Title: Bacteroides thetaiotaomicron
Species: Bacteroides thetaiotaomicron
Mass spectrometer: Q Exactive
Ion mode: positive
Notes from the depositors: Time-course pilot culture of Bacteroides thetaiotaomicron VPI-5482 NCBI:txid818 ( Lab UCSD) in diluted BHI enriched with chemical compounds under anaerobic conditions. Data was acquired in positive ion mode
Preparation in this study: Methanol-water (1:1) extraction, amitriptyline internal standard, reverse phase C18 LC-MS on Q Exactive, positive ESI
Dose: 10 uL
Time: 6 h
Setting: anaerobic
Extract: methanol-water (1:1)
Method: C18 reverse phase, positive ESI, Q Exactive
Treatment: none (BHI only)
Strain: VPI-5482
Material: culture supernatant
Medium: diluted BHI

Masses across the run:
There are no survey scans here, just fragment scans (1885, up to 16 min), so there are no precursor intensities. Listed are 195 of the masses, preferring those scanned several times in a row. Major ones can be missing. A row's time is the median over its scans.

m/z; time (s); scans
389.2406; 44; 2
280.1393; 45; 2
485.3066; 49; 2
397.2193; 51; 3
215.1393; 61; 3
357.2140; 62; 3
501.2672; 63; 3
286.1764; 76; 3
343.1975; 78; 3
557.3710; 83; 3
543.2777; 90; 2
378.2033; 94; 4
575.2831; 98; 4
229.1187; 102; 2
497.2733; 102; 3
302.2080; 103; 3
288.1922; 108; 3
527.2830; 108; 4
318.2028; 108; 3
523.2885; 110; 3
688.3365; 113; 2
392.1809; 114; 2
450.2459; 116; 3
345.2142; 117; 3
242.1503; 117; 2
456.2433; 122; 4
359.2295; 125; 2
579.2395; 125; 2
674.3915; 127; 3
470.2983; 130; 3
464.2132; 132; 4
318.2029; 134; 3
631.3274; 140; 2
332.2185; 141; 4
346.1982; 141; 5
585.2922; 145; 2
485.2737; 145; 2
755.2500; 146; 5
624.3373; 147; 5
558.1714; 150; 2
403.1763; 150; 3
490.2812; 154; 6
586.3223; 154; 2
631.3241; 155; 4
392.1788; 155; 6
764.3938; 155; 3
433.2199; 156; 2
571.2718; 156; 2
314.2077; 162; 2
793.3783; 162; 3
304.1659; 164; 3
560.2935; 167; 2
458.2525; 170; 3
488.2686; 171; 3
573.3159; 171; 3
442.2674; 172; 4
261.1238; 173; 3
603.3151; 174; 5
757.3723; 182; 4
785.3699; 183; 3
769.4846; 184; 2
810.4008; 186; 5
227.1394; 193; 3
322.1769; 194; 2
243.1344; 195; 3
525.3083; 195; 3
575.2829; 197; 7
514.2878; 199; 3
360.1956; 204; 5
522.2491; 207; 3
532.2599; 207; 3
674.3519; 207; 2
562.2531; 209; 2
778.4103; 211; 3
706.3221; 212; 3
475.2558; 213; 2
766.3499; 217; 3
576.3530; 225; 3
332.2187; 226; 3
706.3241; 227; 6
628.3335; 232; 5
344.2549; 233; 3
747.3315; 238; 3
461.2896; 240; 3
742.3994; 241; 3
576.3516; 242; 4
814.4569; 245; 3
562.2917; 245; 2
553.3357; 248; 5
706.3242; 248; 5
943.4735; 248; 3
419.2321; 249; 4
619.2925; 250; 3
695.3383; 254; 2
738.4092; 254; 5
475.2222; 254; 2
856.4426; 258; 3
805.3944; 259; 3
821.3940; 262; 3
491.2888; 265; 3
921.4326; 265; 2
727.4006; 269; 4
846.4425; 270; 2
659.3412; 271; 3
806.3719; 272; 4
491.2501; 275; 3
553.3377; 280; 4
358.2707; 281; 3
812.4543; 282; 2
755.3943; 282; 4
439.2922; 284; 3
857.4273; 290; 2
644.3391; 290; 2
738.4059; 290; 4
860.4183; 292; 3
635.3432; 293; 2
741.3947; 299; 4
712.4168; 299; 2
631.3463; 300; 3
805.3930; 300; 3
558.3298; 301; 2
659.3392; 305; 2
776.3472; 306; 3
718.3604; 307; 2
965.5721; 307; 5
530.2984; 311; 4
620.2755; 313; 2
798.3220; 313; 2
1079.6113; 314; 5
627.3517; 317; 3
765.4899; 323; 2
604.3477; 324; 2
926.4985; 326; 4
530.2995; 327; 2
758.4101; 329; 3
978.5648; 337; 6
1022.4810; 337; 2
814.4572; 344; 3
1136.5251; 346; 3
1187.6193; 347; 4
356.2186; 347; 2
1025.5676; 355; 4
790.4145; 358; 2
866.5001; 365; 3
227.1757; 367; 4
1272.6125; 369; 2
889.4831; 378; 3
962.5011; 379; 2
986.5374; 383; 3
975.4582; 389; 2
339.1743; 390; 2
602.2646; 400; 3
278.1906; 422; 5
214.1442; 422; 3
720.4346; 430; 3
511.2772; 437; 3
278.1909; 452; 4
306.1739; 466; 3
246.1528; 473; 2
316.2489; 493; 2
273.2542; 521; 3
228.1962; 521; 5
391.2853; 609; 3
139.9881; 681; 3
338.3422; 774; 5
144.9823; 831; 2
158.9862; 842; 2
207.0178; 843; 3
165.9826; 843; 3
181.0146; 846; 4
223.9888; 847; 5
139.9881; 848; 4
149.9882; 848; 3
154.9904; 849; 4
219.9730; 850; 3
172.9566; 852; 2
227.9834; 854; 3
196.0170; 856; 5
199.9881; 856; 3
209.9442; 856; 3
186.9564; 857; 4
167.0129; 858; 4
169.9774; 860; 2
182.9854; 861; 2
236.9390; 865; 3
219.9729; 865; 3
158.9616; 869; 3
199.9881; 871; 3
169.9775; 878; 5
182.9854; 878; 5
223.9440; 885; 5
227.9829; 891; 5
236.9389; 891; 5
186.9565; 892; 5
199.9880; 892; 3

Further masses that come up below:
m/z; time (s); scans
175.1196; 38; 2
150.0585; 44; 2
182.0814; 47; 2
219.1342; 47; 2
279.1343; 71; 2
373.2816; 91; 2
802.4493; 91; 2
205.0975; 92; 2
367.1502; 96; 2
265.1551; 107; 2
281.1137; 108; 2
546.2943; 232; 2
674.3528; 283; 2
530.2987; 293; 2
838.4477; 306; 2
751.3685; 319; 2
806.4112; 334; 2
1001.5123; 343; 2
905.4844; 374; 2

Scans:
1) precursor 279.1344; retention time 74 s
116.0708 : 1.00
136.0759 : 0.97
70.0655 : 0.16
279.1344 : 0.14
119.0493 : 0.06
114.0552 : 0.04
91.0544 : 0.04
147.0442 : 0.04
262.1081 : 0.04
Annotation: C14H18N2O4, seen as [M+H]+. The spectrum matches tyrosyl-proline, NC(Cc1ccc(O)cc1)C(=O)N1CCCC1C(=O)O (MSI level 2).
Peaks:
- 279.1344 C14H19N2O4+ precursor
- 262.1081 C14H16NO4+ (NH3 lost)
- 147.0442 C9H7O2+
- 136.0759 C8H10NO+ tyrosine immonium
- 119.0493 C8H7O+
- 116.0708 C5H10NO2+ (*N1CCCC1C(=O)O)
- 114.0552 C5H8NO2+ (*N1CCCC1C(=O)O)
- 91.0544 C7H7+ benzyl/tropylium
- 70.0655 C4H8N+ pyrrolinium (proline/pyrrolidine immonium)

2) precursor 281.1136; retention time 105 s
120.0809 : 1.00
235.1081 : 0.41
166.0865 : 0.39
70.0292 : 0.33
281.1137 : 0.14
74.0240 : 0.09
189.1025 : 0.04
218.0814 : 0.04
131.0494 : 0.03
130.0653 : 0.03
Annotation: [M+H]+ of C13H16N2O5; best candidate, uncertain: beta-aspartyl-phenylalanine, NC(CC(=O)NC(Cc1ccccc1)C(=O)O)C(=O)O. Confidence 0.62.
Structure candidates for C13H16N2O5 [M+H]+, most likely first:
- 0.62 beta-aspartyl-phenylalanine, NC(CC(=O)NC(Cc1ccccc1)C(=O)O)C(=O)O
- 0.05 Asp-Phe, NC(CC(=O)O)C(=O)NC(Cc1ccccc1)C(=O)O
- 0.33 other
Peaks:
- 281.1137 C13H17N2O5+ precursor
- 235.1081 C12H15N2O3+ (CH2O2 lost)
- 189.1025 C11H13N2O+ (C2H4O4 lost)
- 166.0865 C9H12NO2+
- 120.0809 C8H10N+
- 74.0240 C2H4NO2+
- 70.0292 C3H4NO+

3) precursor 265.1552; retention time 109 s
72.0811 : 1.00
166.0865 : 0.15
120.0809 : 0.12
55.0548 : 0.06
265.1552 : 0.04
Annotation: Likely Valylphenylalanine, CC(C)C(N)C(=O)NC(Cc1ccccc1)C(=O)O or a close isomer (C14H20N2O3, [M+H]+). Confidence 0.77.
Peaks:
- 265.1552 C14H21N2O3+ precursor
- 166.0865 C9H12NO2+ (C5H9NO lost)
- 120.0809 C8H10N+
- 72.0811 C4H10N+
- 55.0548 C4H7+

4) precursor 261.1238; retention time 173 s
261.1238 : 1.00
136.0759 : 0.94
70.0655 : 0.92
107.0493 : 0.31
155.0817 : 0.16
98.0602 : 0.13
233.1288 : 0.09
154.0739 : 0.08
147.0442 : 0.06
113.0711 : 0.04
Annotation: C14H16N2O3, seen as [M+H]+. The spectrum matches cyclo(tyrosyl-prolyl), C1(Cc2ccc(O)cc2)N=C(O)C2CCCN2C1=O (MSI level 2).
Peaks:
- 261.1238 C14H17N2O3+ precursor
- 233.1288 C13H17N2O2+ (CO lost)
- 155.0817 C7H11N2O2+ (*C1N=C(O)C2CCCN2C1=O)
- 147.0442 C9H7O2+
- 136.0759 C8H10NO+ tyrosine immonium
- 113.0711 C5H9N2O+
- 107.0493 C7H7O+ hydroxybenzyl
- 98.0602 C5H8NO+
- 70.0655 C4H8N+ pyrrolinium (proline/pyrrolidine immonium)

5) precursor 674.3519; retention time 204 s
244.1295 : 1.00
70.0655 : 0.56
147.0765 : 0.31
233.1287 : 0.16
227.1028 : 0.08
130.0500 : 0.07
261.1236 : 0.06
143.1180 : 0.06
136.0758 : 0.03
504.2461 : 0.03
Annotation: [M+H]+ of C32H47N7O9; a weak lead is CC(N)C(=O)NC(C(=O)N1CCCC1C(=O)NC(Cc1ccc(O)cc1)C(=O)N1CCCC1C(=O)NC(CCC(N)=O)C(=O)O)C(C)C or something close to it. Confidence 0.56.
Peaks:
- 261.1236 C14H17N2O3+
- 244.1295 C10H18N3O4+
- 233.1287 C13H17N2O2+
- 227.1028 C10H15N2O4+
- 147.0765 C5H11N2O3+
- 143.1180 C7H15N2O+
- 130.0500 C5H8NO3+
- 70.0655 C4H8N+

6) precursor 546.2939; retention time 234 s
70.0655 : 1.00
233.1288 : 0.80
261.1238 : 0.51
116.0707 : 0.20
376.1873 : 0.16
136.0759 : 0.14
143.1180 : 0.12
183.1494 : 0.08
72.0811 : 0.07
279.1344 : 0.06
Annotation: [M+H]+ of C27H39N5O7; a weak lead is CC(N)C(=O)NC(C(=O)N1CCCC1C(=O)NC(Cc1ccc(O)cc1)C(=O)N1CCCC1C(=O)O)C(C)C or something close to it. Confidence 0.58.
Peaks:
- 376.1873 C19H26N3O5+
- 279.1344 C14H19N2O4+
- 261.1238 C14H17N2O3+
- 233.1288 C13H17N2O2+
- 183.1494 C10H19N2O+
- 143.1180 C7H15N2O+
- 136.0759 C8H10NO+
- 116.0707 C5H10NO2+
- 72.0811 C4H10N+
- 70.0655 C4H8N+

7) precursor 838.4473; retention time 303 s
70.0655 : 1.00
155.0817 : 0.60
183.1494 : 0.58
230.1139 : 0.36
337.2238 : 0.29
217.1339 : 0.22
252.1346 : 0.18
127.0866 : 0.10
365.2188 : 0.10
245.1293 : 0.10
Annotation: [M+H]+ of C41H59N9O10; a weak lead is CCC(C)C(NC(=O)C1CCCN1C(=O)CNC(=O)C1CCCN1C(=O)C(Cc1ccccc1)NC(=O)C1CCCN1)C(=O)N1CCCC1C(=O)NC(CC(N)=O)C(=O)O or something close to it. Confidence 0.51. Class: Peptidomimetics.
Structure candidates for C41H59N9O10 [M+H]+, most likely first:
- 0.42 CCC(C)C(NC(=O)C1CCCN1C(=O)CNC(=O)C1CCCN1C(=O)C(Cc1ccccc1)NC(=O)C1CCCN1)C(=O)N1CCCC1C(=O)NC(CC(N)=O)C(=O)O
- 0.03 CC(C)CC(NC(=O)C1CCCN1C(=O)CNC(=O)C1CCCN1C(=O)C(Cc1ccccc1)NC(=O)C1CCCN1)C(=O)N1CCCC1C(=O)NC(CC(N)=O)C(=O)O (in silico)
- 0.55 other
Peaks:
- 337.2238 C17H29N4O3+
- 252.1346 C12H18N3O3+
- 245.1293 C14H17N2O2+
- 230.1139 C9H16N3O4+
- 217.1339 C13H17N2O+
- 183.1494 C10H19N2O+
- 155.0817 C7H11N2O2+
- 127.0866 C6H11N2O+
- 70.0655 C4H8N+

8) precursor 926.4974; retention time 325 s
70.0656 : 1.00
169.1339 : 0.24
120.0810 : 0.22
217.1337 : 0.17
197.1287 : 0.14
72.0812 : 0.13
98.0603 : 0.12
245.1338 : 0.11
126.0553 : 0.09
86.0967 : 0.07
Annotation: [M+H]+ of C45H67N9O12; a weak lead is CCC(C)C(NC(=O)C(Cc1ccccc1)NC(=O)C1CCCN1C(=O)C1CCCN1C(=O)C(N)C(C)C)C(=O)NC(CCC(N)=O)C(=O)N1CCCC1C(=O)NC(CCC(=O)O)C(=O)O or something close to it. Confidence 0.52.
Structure candidates for C45H67N9O12 [M+H]+, most likely first:
- 0.15 CCC(C)C(NC(=O)C(Cc1ccccc1)NC(=O)C1CCCN1C(=O)C1CCCN1C(=O)C(N)C(C)C)C(=O)NC(CCC(N)=O)C(=O)N1CCCC1C(=O)NC(CCC(=O)O)C(=O)O
- 0.04 CC(C)CC(NC(=O)C(Cc1ccccc1)NC(=O)C1CCCN1C(=O)C1CCCN1C(=O)C(N)C(C)C)C(=O)NC(CCC(N)=O)C(=O)N1CCCC1C(=O)NC(CCC(=O)O)C(=O)O (in silico)
- 0.81 other
Peaks:
- 245.1338 C19H17+
- 217.1337 C13H17N2O+
- 197.1287 C10H17N2O2+
- 169.1339 C9H17N2O+
- 126.0553 C6H8NO2+
- 120.0810 C8H10N+
- 98.0603 C5H8NO+
- 86.0967 C5H12N+
- 72.0812 C4H10N+
- 70.0656 C4H8N+

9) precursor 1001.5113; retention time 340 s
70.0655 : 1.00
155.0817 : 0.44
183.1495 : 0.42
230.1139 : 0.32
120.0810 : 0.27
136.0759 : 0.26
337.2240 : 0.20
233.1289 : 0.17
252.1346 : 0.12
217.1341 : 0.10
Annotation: [M+H]+ of C50H68N10O12; a weak lead is CCC(C)C(NC(=O)C1CCCN1C(=O)CNC(=O)C1CCCN1C(=O)C(Cc1ccccc1)NC(=O)C1CCCN1C(=O)C(N)Cc1ccc(O)cc1)C(=O)N1CCCC1C(=O)NC(CC(N)=O)C(=O)O or something close to it. Confidence 0.51.
Structure candidates for C50H68N10O12 [M+H]+, most likely first:
- 0.41 CCC(C)C(NC(=O)C1CCCN1C(=O)CNC(=O)C1CCCN1C(=O)C(Cc1ccccc1)NC(=O)C1CCCN1C(=O)C(N)Cc1ccc(O)cc1)C(=O)N1CCCC1C(=O)NC(CC(N)=O)C(=O)O
- 0.59 other
Peaks:
- 337.2240 C17H29N4O3+
- 252.1346 C12H18N3O3+
- 233.1289 C13H17N2O2+
- 230.1139 C9H16N3O4+
- 217.1341 C13H17N2O+
- 183.1495 C10H19N2O+
- 155.0817 C7H11N2O2+
- 136.0759 C8H10NO+
- 120.0810 C8H10N+
- 70.0655 C4H8N+

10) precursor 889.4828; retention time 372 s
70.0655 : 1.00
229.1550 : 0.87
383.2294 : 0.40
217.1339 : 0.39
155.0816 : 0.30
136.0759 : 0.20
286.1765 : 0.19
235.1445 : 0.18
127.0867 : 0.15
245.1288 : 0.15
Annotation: [M+H]+ of C46H64N8O10; a weak lead is CCC(C)C(NC(=O)C1CCCN1C(=O)CNC(=O)C1CCCN1C(=O)C(Cc1ccccc1)NC(=O)C1CCCN1C(=O)C(Cc1ccc(O)cc1)NC(=O)C(N)C(C)C)C(=O)O or something close to it. Confidence 0.52. Class: Carboxylic acids and derivatives.
Structure candidates for C46H64N8O10 [M+H]+, most likely first:
- 0.23 CCC(C)C(NC(=O)C1CCCN1C(=O)CNC(=O)C1CCCN1C(=O)C(Cc1ccccc1)NC(=O)C1CCCN1C(=O)C(Cc1ccc(O)cc1)NC(=O)C(N)C(C)C)C(=O)O
- 0.03 CCC(C)C(NC(=O)C1CCCN1C(=O)CNC(=O)C1CCCN1C(=O)C(Cc1ccccc1)NC(=O)C1CCCN1C(=O)C(NC(=O)C(N)Cc1ccc(O)cc1)C(C)C)C(=O)O (in silico)
- 0.74 other
Peaks:
- 286.1765 C13H24N3O4+
- 245.1288 C14H17N2O2+
- 235.1445 C13H19N2O2+
- 229.1550 C11H21N2O3+
- 217.1339 C13H17N2O+
- 155.0816 C7H11N2O2+
- 136.0759 C8H10NO+
- 127.0867 C6H11N2O+
- 70.0655 C4H8N+

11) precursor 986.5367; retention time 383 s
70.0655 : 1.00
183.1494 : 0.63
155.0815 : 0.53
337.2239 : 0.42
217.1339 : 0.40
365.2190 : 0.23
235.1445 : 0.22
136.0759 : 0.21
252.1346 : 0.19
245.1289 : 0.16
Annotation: [M+H]+ of C51H71N9O11; a weak lead is CCC(C)C(NC(=O)C1CCCN1C(=O)CNC(=O)C1CCCN1C(=O)C(Cc1ccccc1)NC(=O)C1CCCN1C(=O)C(Cc1ccc(O)cc1)NC(=O)C(N)C(C)C)C(=O)N1CCCC1C(=O)O or something close to it. Confidence 0.52.
Structure candidates for C51H71N9O11 [M+H]+, most likely first:
- 0.35 CCC(C)C(NC(=O)C1CCCN1C(=O)CNC(=O)C1CCCN1C(=O)C(Cc1ccccc1)NC(=O)C1CCCN1C(=O)C(Cc1ccc(O)cc1)NC(=O)C(N)C(C)C)C(=O)N1CCCC1C(=O)O
- 0.65 other
Peaks:
- 337.2239 C17H29N4O3+
- 252.1346 C12H18N3O3+
- 245.1289 C14H17N2O2+
- 235.1445 C13H19N2O2+
- 217.1339 C13H17N2O+
- 183.1494 C10H19N2O+
- 155.0815 C7H11N2O2+
- 136.0759 C8H10NO+
- 70.0655 C4H8N+

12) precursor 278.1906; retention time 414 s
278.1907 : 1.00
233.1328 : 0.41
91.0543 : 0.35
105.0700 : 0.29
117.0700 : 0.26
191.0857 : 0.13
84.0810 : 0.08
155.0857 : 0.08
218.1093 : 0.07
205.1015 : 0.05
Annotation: [M+H]+ of Amitriptyline (C20H23N); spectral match. CN(C)CCC=C1c2ccccc2CCc2ccccc21.
Peaks:
- 278.1907 C20H24N+ precursor
- 233.1328 C18H17+ (C2H7N lost)
- 218.1093 C17H14+•
- 205.1015 C16H13+ (*C=C1c2ccccc2CCc2ccccc21)
- 191.0857 C15H11+ (C5H13N lost)
- 155.0857 C12H11+
- 117.0700 C9H9+
- 105.0700 C8H9+
- 91.0543 C7H7+ benzyl/tropylium
- 84.0810 C5H10N+

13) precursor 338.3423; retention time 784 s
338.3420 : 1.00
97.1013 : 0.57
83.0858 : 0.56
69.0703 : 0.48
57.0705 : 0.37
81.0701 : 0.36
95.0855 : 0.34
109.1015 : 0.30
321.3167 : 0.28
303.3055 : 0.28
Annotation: FA 22:1 amide, C22H43NO, [M+H]+ (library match). Double-bond position and branching are not determined.
Peaks:
- 338.3420 C22H44NO+ precursor
- 321.3167 C22H41O+ (NH3 lost)
- 303.3055 C22H39+ (H2O + NH3 lost)
- 109.1015 C8H13+
- 97.1013 C7H13+
- 95.0855 C7H11+
- 83.0858 C6H11+
- 81.0701 C6H9+
- 69.0703 C5H9+
- 57.0705 C4H9+

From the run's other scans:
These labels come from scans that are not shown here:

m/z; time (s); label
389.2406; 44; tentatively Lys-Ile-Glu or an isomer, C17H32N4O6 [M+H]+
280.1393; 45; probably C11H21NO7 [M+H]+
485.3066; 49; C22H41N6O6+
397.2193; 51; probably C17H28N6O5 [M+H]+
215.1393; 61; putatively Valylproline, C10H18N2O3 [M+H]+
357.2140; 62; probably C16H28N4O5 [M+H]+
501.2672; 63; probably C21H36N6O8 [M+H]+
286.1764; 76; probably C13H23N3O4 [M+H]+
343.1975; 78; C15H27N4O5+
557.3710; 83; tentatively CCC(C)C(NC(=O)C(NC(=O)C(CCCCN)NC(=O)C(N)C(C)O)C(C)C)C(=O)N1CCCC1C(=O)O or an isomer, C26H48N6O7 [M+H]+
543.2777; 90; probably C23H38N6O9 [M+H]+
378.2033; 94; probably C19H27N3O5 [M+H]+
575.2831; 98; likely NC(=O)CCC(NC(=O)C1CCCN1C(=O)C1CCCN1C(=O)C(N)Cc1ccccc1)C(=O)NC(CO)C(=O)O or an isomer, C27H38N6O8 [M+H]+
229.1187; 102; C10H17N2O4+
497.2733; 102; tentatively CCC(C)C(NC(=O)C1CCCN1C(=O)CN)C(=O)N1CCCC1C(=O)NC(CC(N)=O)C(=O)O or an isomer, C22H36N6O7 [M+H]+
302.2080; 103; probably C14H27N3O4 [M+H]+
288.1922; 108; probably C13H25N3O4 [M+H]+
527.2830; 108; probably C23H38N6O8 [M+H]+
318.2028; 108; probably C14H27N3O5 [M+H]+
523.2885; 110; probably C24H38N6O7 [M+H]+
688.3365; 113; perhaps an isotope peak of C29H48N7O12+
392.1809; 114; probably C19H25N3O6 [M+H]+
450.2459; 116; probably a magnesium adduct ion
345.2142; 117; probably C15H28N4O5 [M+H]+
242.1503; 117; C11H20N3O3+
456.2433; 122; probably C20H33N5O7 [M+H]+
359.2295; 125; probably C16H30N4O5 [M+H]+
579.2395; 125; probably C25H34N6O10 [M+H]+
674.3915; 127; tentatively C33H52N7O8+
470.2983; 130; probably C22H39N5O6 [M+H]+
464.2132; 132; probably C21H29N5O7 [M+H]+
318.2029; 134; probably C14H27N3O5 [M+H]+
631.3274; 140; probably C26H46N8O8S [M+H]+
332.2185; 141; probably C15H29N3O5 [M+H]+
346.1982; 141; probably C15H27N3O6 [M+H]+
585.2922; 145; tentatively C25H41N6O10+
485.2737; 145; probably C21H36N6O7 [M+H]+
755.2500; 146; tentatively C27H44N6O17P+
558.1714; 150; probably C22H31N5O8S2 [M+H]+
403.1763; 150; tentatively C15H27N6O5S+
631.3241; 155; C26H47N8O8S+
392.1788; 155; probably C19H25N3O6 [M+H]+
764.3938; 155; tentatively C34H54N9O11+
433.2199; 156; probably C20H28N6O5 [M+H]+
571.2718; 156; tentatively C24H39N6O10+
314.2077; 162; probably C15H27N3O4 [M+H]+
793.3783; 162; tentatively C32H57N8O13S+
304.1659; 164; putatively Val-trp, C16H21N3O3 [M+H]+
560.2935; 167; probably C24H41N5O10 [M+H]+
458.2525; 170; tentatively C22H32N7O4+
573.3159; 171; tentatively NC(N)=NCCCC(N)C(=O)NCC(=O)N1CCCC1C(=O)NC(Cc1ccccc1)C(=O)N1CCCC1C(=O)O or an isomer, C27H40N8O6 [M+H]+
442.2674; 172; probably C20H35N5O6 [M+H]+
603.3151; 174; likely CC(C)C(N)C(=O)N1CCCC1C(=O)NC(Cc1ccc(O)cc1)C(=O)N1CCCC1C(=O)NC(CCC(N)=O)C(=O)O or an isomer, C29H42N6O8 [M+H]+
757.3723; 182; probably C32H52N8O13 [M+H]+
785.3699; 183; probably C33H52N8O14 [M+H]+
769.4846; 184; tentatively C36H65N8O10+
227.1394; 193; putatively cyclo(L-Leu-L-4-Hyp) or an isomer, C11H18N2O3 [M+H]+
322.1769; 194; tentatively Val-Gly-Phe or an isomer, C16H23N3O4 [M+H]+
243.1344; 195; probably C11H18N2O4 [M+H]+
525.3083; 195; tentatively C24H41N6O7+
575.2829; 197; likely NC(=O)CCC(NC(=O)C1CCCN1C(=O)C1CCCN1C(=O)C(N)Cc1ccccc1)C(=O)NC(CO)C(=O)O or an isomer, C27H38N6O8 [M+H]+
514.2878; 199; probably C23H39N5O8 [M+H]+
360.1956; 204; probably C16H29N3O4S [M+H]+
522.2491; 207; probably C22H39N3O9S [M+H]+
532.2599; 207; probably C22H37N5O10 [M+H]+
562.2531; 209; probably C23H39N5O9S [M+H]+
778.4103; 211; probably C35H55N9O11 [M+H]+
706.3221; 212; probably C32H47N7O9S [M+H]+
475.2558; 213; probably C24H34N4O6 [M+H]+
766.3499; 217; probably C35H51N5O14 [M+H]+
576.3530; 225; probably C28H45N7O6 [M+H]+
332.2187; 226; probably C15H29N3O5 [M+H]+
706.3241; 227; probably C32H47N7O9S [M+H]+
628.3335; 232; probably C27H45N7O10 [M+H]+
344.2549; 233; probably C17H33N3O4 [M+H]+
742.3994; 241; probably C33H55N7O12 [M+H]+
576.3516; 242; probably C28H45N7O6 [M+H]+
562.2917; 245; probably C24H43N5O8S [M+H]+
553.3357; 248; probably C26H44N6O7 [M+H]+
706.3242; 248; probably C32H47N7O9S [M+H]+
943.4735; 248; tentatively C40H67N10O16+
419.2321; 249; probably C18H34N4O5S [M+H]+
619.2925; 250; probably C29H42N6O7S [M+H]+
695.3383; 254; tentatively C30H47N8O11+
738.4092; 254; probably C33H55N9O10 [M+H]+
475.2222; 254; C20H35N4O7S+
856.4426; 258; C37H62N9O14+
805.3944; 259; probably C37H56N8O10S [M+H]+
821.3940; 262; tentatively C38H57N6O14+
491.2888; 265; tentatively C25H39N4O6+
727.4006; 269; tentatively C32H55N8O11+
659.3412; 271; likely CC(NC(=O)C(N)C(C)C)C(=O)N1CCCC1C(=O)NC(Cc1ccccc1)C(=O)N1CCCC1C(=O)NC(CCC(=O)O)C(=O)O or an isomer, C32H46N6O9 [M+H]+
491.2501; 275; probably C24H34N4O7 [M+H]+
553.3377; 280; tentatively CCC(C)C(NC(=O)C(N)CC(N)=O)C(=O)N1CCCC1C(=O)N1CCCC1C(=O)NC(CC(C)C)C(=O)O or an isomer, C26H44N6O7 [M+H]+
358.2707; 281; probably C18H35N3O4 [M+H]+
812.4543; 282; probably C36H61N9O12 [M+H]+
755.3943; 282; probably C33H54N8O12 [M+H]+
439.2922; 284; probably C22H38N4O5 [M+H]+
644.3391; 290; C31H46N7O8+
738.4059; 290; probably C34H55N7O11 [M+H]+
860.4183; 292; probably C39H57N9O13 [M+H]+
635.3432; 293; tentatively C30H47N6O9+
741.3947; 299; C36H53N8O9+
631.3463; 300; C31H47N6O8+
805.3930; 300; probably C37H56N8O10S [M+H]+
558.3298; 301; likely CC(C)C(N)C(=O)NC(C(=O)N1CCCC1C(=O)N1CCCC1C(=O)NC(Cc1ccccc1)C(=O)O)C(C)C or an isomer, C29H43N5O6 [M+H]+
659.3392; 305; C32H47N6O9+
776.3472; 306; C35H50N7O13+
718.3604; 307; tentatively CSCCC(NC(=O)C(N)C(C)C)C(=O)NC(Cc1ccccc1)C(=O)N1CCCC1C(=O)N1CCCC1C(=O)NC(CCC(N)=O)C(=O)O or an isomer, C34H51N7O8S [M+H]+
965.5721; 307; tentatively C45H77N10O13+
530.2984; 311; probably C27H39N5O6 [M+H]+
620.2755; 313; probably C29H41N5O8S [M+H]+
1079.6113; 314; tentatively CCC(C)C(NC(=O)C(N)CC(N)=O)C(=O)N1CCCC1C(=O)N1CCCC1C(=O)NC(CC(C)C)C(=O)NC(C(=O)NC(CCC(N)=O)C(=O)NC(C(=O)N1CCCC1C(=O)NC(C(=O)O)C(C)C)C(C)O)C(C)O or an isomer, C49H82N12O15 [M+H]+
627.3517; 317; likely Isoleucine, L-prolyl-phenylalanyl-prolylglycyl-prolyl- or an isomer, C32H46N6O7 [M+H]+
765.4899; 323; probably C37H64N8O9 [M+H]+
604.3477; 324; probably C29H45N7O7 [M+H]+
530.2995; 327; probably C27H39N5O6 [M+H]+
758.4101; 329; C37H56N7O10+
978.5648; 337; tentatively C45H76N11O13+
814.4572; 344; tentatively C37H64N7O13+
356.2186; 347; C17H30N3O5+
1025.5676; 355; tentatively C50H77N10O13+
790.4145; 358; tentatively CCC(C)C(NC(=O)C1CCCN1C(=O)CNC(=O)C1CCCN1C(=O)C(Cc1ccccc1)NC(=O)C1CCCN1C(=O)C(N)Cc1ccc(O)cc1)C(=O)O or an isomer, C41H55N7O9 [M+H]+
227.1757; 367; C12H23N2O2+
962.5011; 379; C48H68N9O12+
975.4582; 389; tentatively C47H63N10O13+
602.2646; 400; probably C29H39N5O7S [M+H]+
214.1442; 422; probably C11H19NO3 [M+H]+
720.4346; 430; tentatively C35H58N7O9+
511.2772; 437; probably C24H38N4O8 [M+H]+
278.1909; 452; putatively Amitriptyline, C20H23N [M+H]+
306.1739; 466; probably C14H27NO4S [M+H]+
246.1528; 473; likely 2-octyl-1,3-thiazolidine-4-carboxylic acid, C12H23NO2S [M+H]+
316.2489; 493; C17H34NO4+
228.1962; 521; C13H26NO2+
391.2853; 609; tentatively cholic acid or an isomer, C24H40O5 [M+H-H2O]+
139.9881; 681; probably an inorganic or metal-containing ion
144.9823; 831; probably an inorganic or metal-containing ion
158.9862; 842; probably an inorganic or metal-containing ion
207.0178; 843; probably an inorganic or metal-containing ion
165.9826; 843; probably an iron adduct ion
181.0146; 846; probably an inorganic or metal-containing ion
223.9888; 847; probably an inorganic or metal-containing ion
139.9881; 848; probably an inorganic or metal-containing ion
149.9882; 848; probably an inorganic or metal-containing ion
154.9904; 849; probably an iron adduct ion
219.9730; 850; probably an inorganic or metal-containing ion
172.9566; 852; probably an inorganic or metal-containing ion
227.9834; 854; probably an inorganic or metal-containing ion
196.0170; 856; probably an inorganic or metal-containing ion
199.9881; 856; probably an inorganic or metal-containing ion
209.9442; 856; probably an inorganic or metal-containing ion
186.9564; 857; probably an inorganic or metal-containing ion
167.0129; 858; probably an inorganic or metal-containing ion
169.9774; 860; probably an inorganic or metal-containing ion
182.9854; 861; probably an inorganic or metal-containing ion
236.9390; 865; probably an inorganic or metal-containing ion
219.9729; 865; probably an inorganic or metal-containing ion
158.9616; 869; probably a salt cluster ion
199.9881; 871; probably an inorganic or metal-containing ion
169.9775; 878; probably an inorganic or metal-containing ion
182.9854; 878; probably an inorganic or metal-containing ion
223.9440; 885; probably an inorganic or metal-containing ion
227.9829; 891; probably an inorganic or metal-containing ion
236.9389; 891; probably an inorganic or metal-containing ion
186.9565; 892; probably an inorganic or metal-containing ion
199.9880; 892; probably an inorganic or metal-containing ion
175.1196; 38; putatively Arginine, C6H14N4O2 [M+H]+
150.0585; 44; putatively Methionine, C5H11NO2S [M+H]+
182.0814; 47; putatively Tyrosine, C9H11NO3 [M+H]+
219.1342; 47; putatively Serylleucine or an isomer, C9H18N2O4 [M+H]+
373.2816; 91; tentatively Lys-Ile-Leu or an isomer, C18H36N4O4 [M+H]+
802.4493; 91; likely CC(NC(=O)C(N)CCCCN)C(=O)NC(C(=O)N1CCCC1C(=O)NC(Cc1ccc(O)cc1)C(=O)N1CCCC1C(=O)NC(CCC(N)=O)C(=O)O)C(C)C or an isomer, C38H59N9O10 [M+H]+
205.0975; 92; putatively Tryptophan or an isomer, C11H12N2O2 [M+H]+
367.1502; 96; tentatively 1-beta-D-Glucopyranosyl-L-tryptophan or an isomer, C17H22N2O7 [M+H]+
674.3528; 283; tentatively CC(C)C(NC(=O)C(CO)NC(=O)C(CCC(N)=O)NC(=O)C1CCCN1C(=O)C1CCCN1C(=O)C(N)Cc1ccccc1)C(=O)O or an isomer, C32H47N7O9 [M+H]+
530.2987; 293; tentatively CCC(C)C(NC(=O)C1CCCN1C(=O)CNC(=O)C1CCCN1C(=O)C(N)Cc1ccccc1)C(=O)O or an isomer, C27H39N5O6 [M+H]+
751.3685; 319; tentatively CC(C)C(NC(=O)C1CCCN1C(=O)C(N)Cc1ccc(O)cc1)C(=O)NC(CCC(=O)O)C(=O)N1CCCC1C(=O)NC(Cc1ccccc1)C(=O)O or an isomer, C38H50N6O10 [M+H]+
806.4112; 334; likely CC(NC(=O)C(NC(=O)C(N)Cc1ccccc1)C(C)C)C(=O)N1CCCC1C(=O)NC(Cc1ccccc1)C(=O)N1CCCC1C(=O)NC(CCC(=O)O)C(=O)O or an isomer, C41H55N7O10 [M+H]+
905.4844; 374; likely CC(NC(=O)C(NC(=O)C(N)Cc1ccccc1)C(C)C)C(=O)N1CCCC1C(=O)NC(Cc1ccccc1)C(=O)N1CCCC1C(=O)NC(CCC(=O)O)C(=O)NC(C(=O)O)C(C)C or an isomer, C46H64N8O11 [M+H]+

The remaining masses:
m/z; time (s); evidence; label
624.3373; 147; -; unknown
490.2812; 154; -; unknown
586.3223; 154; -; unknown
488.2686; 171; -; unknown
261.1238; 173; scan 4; putatively cyclo(tyrosyl-prolyl), C14H16N2O3 [M+H]+
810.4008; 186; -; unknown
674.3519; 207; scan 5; tentatively CC(N)C(=O)NC(C(=O)N1CCCC1C(=O)NC(Cc1ccc(O)cc1)C(=O)N1CCCC1C(=O)NC(CCC(N)=O)C(=O)O)C(C)C or an isomer, C32H47N7O9 [M+H]+
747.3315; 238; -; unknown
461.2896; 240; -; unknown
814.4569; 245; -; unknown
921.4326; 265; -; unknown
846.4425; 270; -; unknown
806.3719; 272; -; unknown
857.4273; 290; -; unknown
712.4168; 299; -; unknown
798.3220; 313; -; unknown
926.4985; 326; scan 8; tentatively CCC(C)C(NC(=O)C(Cc1ccccc1)NC(=O)C1CCCN1C(=O)C1CCCN1C(=O)C(N)C(C)C)C(=O)NC(CCC(N)=O)C(=O)N1CCCC1C(=O)NC(CCC(=O)O)C(=O)O or an isomer, C45H67N9O12 [M+H]+
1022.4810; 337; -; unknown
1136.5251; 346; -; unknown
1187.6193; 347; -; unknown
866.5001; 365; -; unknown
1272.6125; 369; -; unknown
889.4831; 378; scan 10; tentatively CCC(C)C(NC(=O)C1CCCN1C(=O)CNC(=O)C1CCCN1C(=O)C(Cc1ccccc1)NC(=O)C1CCCN1C(=O)C(Cc1ccc(O)cc1)NC(=O)C(N)C(C)C)C(=O)O or an isomer, C46H64N8O10 [M+H]+
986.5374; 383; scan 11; tentatively CCC(C)C(NC(=O)C1CCCN1C(=O)CNC(=O)C1CCCN1C(=O)C(Cc1ccccc1)NC(=O)C1CCCN1C(=O)C(Cc1ccc(O)cc1)NC(=O)C(N)C(C)C)C(=O)N1CCCC1C(=O)O or an isomer, C51H71N9O11 [M+H]+
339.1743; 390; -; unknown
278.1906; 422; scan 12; putatively Amitriptyline, C20H23N [M+H]+
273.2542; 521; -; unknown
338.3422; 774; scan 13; putatively FA 22:1 amide, C22H43NO [M+H]+, usually a lab contaminant
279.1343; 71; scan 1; putatively tyrosyl-proline, C14H18N2O4 [M+H]+
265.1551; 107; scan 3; likely Valylphenylalanine or an isomer, C14H20N2O3 [M+H]+
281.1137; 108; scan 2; tentatively beta-aspartyl-phenylalanine, C13H16N2O5 [M+H]+
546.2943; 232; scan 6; tentatively CC(N)C(=O)NC(C(=O)N1CCCC1C(=O)NC(Cc1ccc(O)cc1)C(=O)N1CCCC1C(=O)O)C(C)C or an isomer, C27H39N5O7 [M+H]+
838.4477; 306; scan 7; tentatively CCC(C)C(NC(=O)C1CCCN1C(=O)CNC(=O)C1CCCN1C(=O)C(Cc1ccccc1)NC(=O)C1CCCN1)C(=O)N1CCCC1C(=O)NC(CC(N)=O)C(=O)O or an isomer, C41H59N9O10 [M+H]+
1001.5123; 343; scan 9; tentatively CCC(C)C(NC(=O)C1CCCN1C(=O)CNC(=O)C1CCCN1C(=O)C(Cc1ccccc1)NC(=O)C1CCCN1C(=O)C(N)Cc1ccc(O)cc1)C(=O)N1CCCC1C(=O)NC(CC(N)=O)C(=O)O or an isomer, C50H68N10O12 [M+H]+

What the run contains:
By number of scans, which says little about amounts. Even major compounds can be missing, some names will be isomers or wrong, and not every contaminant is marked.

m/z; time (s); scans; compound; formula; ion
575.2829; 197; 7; likely NC(=O)CCC(NC(=O)C1CCCN1C(=O)C1CCCN1C(=O)C(N)Cc1ccccc1)C(=O)NC(CO)C(=O)O or an isomer; C27H38N6O8; [M+H]+
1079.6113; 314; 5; tentatively CCC(C)C(NC(=O)C(N)CC(N)=O)C(=O)N1CCCC1C(=O)N1CCCC1C(=O)NC(CC(C)C)C(=O)NC(C(=O)NC(CCC(N)=O)C(=O)NC(C(=O)N1CCCC1C(=O)NC(C(=O)O)C(C)C)C(C)O)C(C)O or an isomer; C49H82N12O15; [M+H]+
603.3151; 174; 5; likely CC(C)C(N)C(=O)N1CCCC1C(=O)NC(Cc1ccc(O)cc1)C(=O)N1CCCC1C(=O)NC(CCC(N)=O)C(=O)O or an isomer; C29H42N6O8; [M+H]+
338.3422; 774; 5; putatively FA 22:1 amide, usually a lab contaminant; C22H43NO; [M+H]+
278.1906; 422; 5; putatively Amitriptyline; C20H23N; [M+H]+
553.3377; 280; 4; tentatively CCC(C)C(NC(=O)C(N)CC(N)=O)C(=O)N1CCCC1C(=O)N1CCCC1C(=O)NC(CC(C)C)C(=O)O or an isomer; C26H44N6O7; [M+H]+
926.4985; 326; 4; tentatively CCC(C)C(NC(=O)C(Cc1ccccc1)NC(=O)C1CCCN1C(=O)C1CCCN1C(=O)C(N)C(C)C)C(=O)NC(CCC(N)=O)C(=O)N1CCCC1C(=O)NC(CCC(=O)O)C(=O)O or an isomer; C45H67N9O12; [M+H]+
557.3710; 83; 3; tentatively CCC(C)C(NC(=O)C(NC(=O)C(CCCCN)NC(=O)C(N)C(C)O)C(C)C)C(=O)N1CCCC1C(=O)O or an isomer; C26H48N6O7; [M+H]+
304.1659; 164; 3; putatively Val-trp; C16H21N3O3; [M+H]+
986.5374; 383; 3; tentatively CCC(C)C(NC(=O)C1CCCN1C(=O)CNC(=O)C1CCCN1C(=O)C(Cc1ccccc1)NC(=O)C1CCCN1C(=O)C(Cc1ccc(O)cc1)NC(=O)C(N)C(C)C)C(=O)N1CCCC1C(=O)O or an isomer; C51H71N9O11; [M+H]+
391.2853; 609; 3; tentatively cholic acid or an isomer; C24H40O5; [M+H-H2O]+
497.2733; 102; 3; tentatively CCC(C)C(NC(=O)C1CCCN1C(=O)CN)C(=O)N1CCCC1C(=O)NC(CC(N)=O)C(=O)O or an isomer; C22H36N6O7; [M+H]+
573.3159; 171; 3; tentatively NC(N)=NCCCC(N)C(=O)NCC(=O)N1CCCC1C(=O)NC(Cc1ccccc1)C(=O)N1CCCC1C(=O)O or an isomer; C27H40N8O6; [M+H]+
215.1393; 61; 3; putatively Valylproline; C10H18N2O3; [M+H]+
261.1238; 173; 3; putatively cyclo(tyrosyl-prolyl); C14H16N2O3; [M+H]+
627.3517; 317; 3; likely Isoleucine, L-prolyl-phenylalanyl-prolylglycyl-prolyl- or an isomer; C32H46N6O7; [M+H]+
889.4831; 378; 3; tentatively CCC(C)C(NC(=O)C1CCCN1C(=O)CNC(=O)C1CCCN1C(=O)C(Cc1ccccc1)NC(=O)C1CCCN1C(=O)C(Cc1ccc(O)cc1)NC(=O)C(N)C(C)C)C(=O)O or an isomer; C46H64N8O10; [M+H]+
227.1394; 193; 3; putatively cyclo(L-Leu-L-4-Hyp) or an isomer; C11H18N2O3; [M+H]+
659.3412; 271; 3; likely CC(NC(=O)C(N)C(C)C)C(=O)N1CCCC1C(=O)NC(Cc1ccccc1)C(=O)N1CCCC1C(=O)NC(CCC(=O)O)C(=O)O or an isomer; C32H46N6O9; [M+H]+
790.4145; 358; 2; tentatively CCC(C)C(NC(=O)C1CCCN1C(=O)CNC(=O)C1CCCN1C(=O)C(Cc1ccccc1)NC(=O)C1CCCN1C(=O)C(N)Cc1ccc(O)cc1)C(=O)O or an isomer; C41H55N7O9; [M+H]+
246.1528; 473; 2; likely 2-octyl-1,3-thiazolidine-4-carboxylic acid; C12H23NO2S; [M+H]+
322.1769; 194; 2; tentatively Val-Gly-Phe or an isomer; C16H23N3O4; [M+H]+
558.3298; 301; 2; likely CC(C)C(N)C(=O)NC(C(=O)N1CCCC1C(=O)N1CCCC1C(=O)NC(Cc1ccccc1)C(=O)O)C(C)C or an isomer; C29H43N5O6; [M+H]+
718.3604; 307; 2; tentatively CSCCC(NC(=O)C(N)C(C)C)C(=O)NC(Cc1ccccc1)C(=O)N1CCCC1C(=O)N1CCCC1C(=O)NC(CCC(N)=O)C(=O)O or an isomer; C34H51N7O8S; [M+H]+
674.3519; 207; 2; tentatively CC(N)C(=O)NC(C(=O)N1CCCC1C(=O)NC(Cc1ccc(O)cc1)C(=O)N1CCCC1C(=O)NC(CCC(N)=O)C(=O)O)C(C)C or an isomer; C32H47N7O9; [M+H]+
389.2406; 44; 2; tentatively Lys-Ile-Glu or an isomer; C17H32N4O6; [M+H]+
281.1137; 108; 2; tentatively beta-aspartyl-phenylalanine; C13H16N2O5; [M+H]+
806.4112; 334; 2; likely CC(NC(=O)C(NC(=O)C(N)Cc1ccccc1)C(C)C)C(=O)N1CCCC1C(=O)NC(Cc1ccccc1)C(=O)N1CCCC1C(=O)NC(CCC(=O)O)C(=O)O or an isomer; C41H55N7O10; [M+H]+
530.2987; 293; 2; tentatively CCC(C)C(NC(=O)C1CCCN1C(=O)CNC(=O)C1CCCN1C(=O)C(N)Cc1ccccc1)C(=O)O or an isomer; C27H39N5O6; [M+H]+
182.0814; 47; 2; putatively Tyrosine; C9H11NO3; [M+H]+
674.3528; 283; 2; tentatively CC(C)C(NC(=O)C(CO)NC(=O)C(CCC(N)=O)NC(=O)C1CCCN1C(=O)C1CCCN1C(=O)C(N)Cc1ccccc1)C(=O)O or an isomer; C32H47N7O9; [M+H]+
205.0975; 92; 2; putatively Tryptophan or an isomer; C11H12N2O2; [M+H]+
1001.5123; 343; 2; tentatively CCC(C)C(NC(=O)C1CCCN1C(=O)CNC(=O)C1CCCN1C(=O)C(Cc1ccccc1)NC(=O)C1CCCN1C(=O)C(N)Cc1ccc(O)cc1)C(=O)N1CCCC1C(=O)NC(CC(N)=O)C(=O)O or an isomer; C50H68N10O12; [M+H]+
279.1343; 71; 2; putatively tyrosyl-proline; C14H18N2O4; [M+H]+
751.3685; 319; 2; tentatively CC(C)C(NC(=O)C1CCCN1C(=O)C(N)Cc1ccc(O)cc1)C(=O)NC(CCC(=O)O)C(=O)N1CCCC1C(=O)NC(Cc1ccccc1)C(=O)O or an isomer; C38H50N6O10; [M+H]+
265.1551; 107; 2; likely Valylphenylalanine or an isomer; C14H20N2O3; [M+H]+
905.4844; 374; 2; likely CC(NC(=O)C(NC(=O)C(N)Cc1ccccc1)C(C)C)C(=O)N1CCCC1C(=O)NC(Cc1ccccc1)C(=O)N1CCCC1C(=O)NC(CCC(=O)O)C(=O)NC(C(=O)O)C(C)C or an isomer; C46H64N8O11; [M+H]+
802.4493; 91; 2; likely CC(NC(=O)C(N)CCCCN)C(=O)NC(C(=O)N1CCCC1C(=O)NC(Cc1ccc(O)cc1)C(=O)N1CCCC1C(=O)NC(CCC(N)=O)C(=O)O)C(C)C or an isomer; C38H59N9O10; [M+H]+
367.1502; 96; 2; tentatively 1-beta-D-Glucopyranosyl-L-tryptophan or an isomer; C17H22N2O7; [M+H]+
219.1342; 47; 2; putatively Serylleucine or an isomer; C9H18N2O4; [M+H]+
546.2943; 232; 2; tentatively CC(N)C(=O)NC(C(=O)N1CCCC1C(=O)NC(Cc1ccc(O)cc1)C(=O)N1CCCC1C(=O)O)C(C)C or an isomer; C27H39N5O7; [M+H]+
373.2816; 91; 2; tentatively Lys-Ile-Leu or an isomer; C18H36N4O4; [M+H]+
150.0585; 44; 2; putatively Methionine; C5H11NO2S; [M+H]+
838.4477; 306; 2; tentatively CCC(C)C(NC(=O)C1CCCN1C(=O)CNC(=O)C1CCCN1C(=O)C(Cc1ccccc1)NC(=O)C1CCCN1)C(=O)N1CCCC1C(=O)NC(CC(N)=O)C(=O)O or an isomer; C41H59N9O10; [M+H]+
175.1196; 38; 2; putatively Arginine; C6H14N4O2; [M+H]+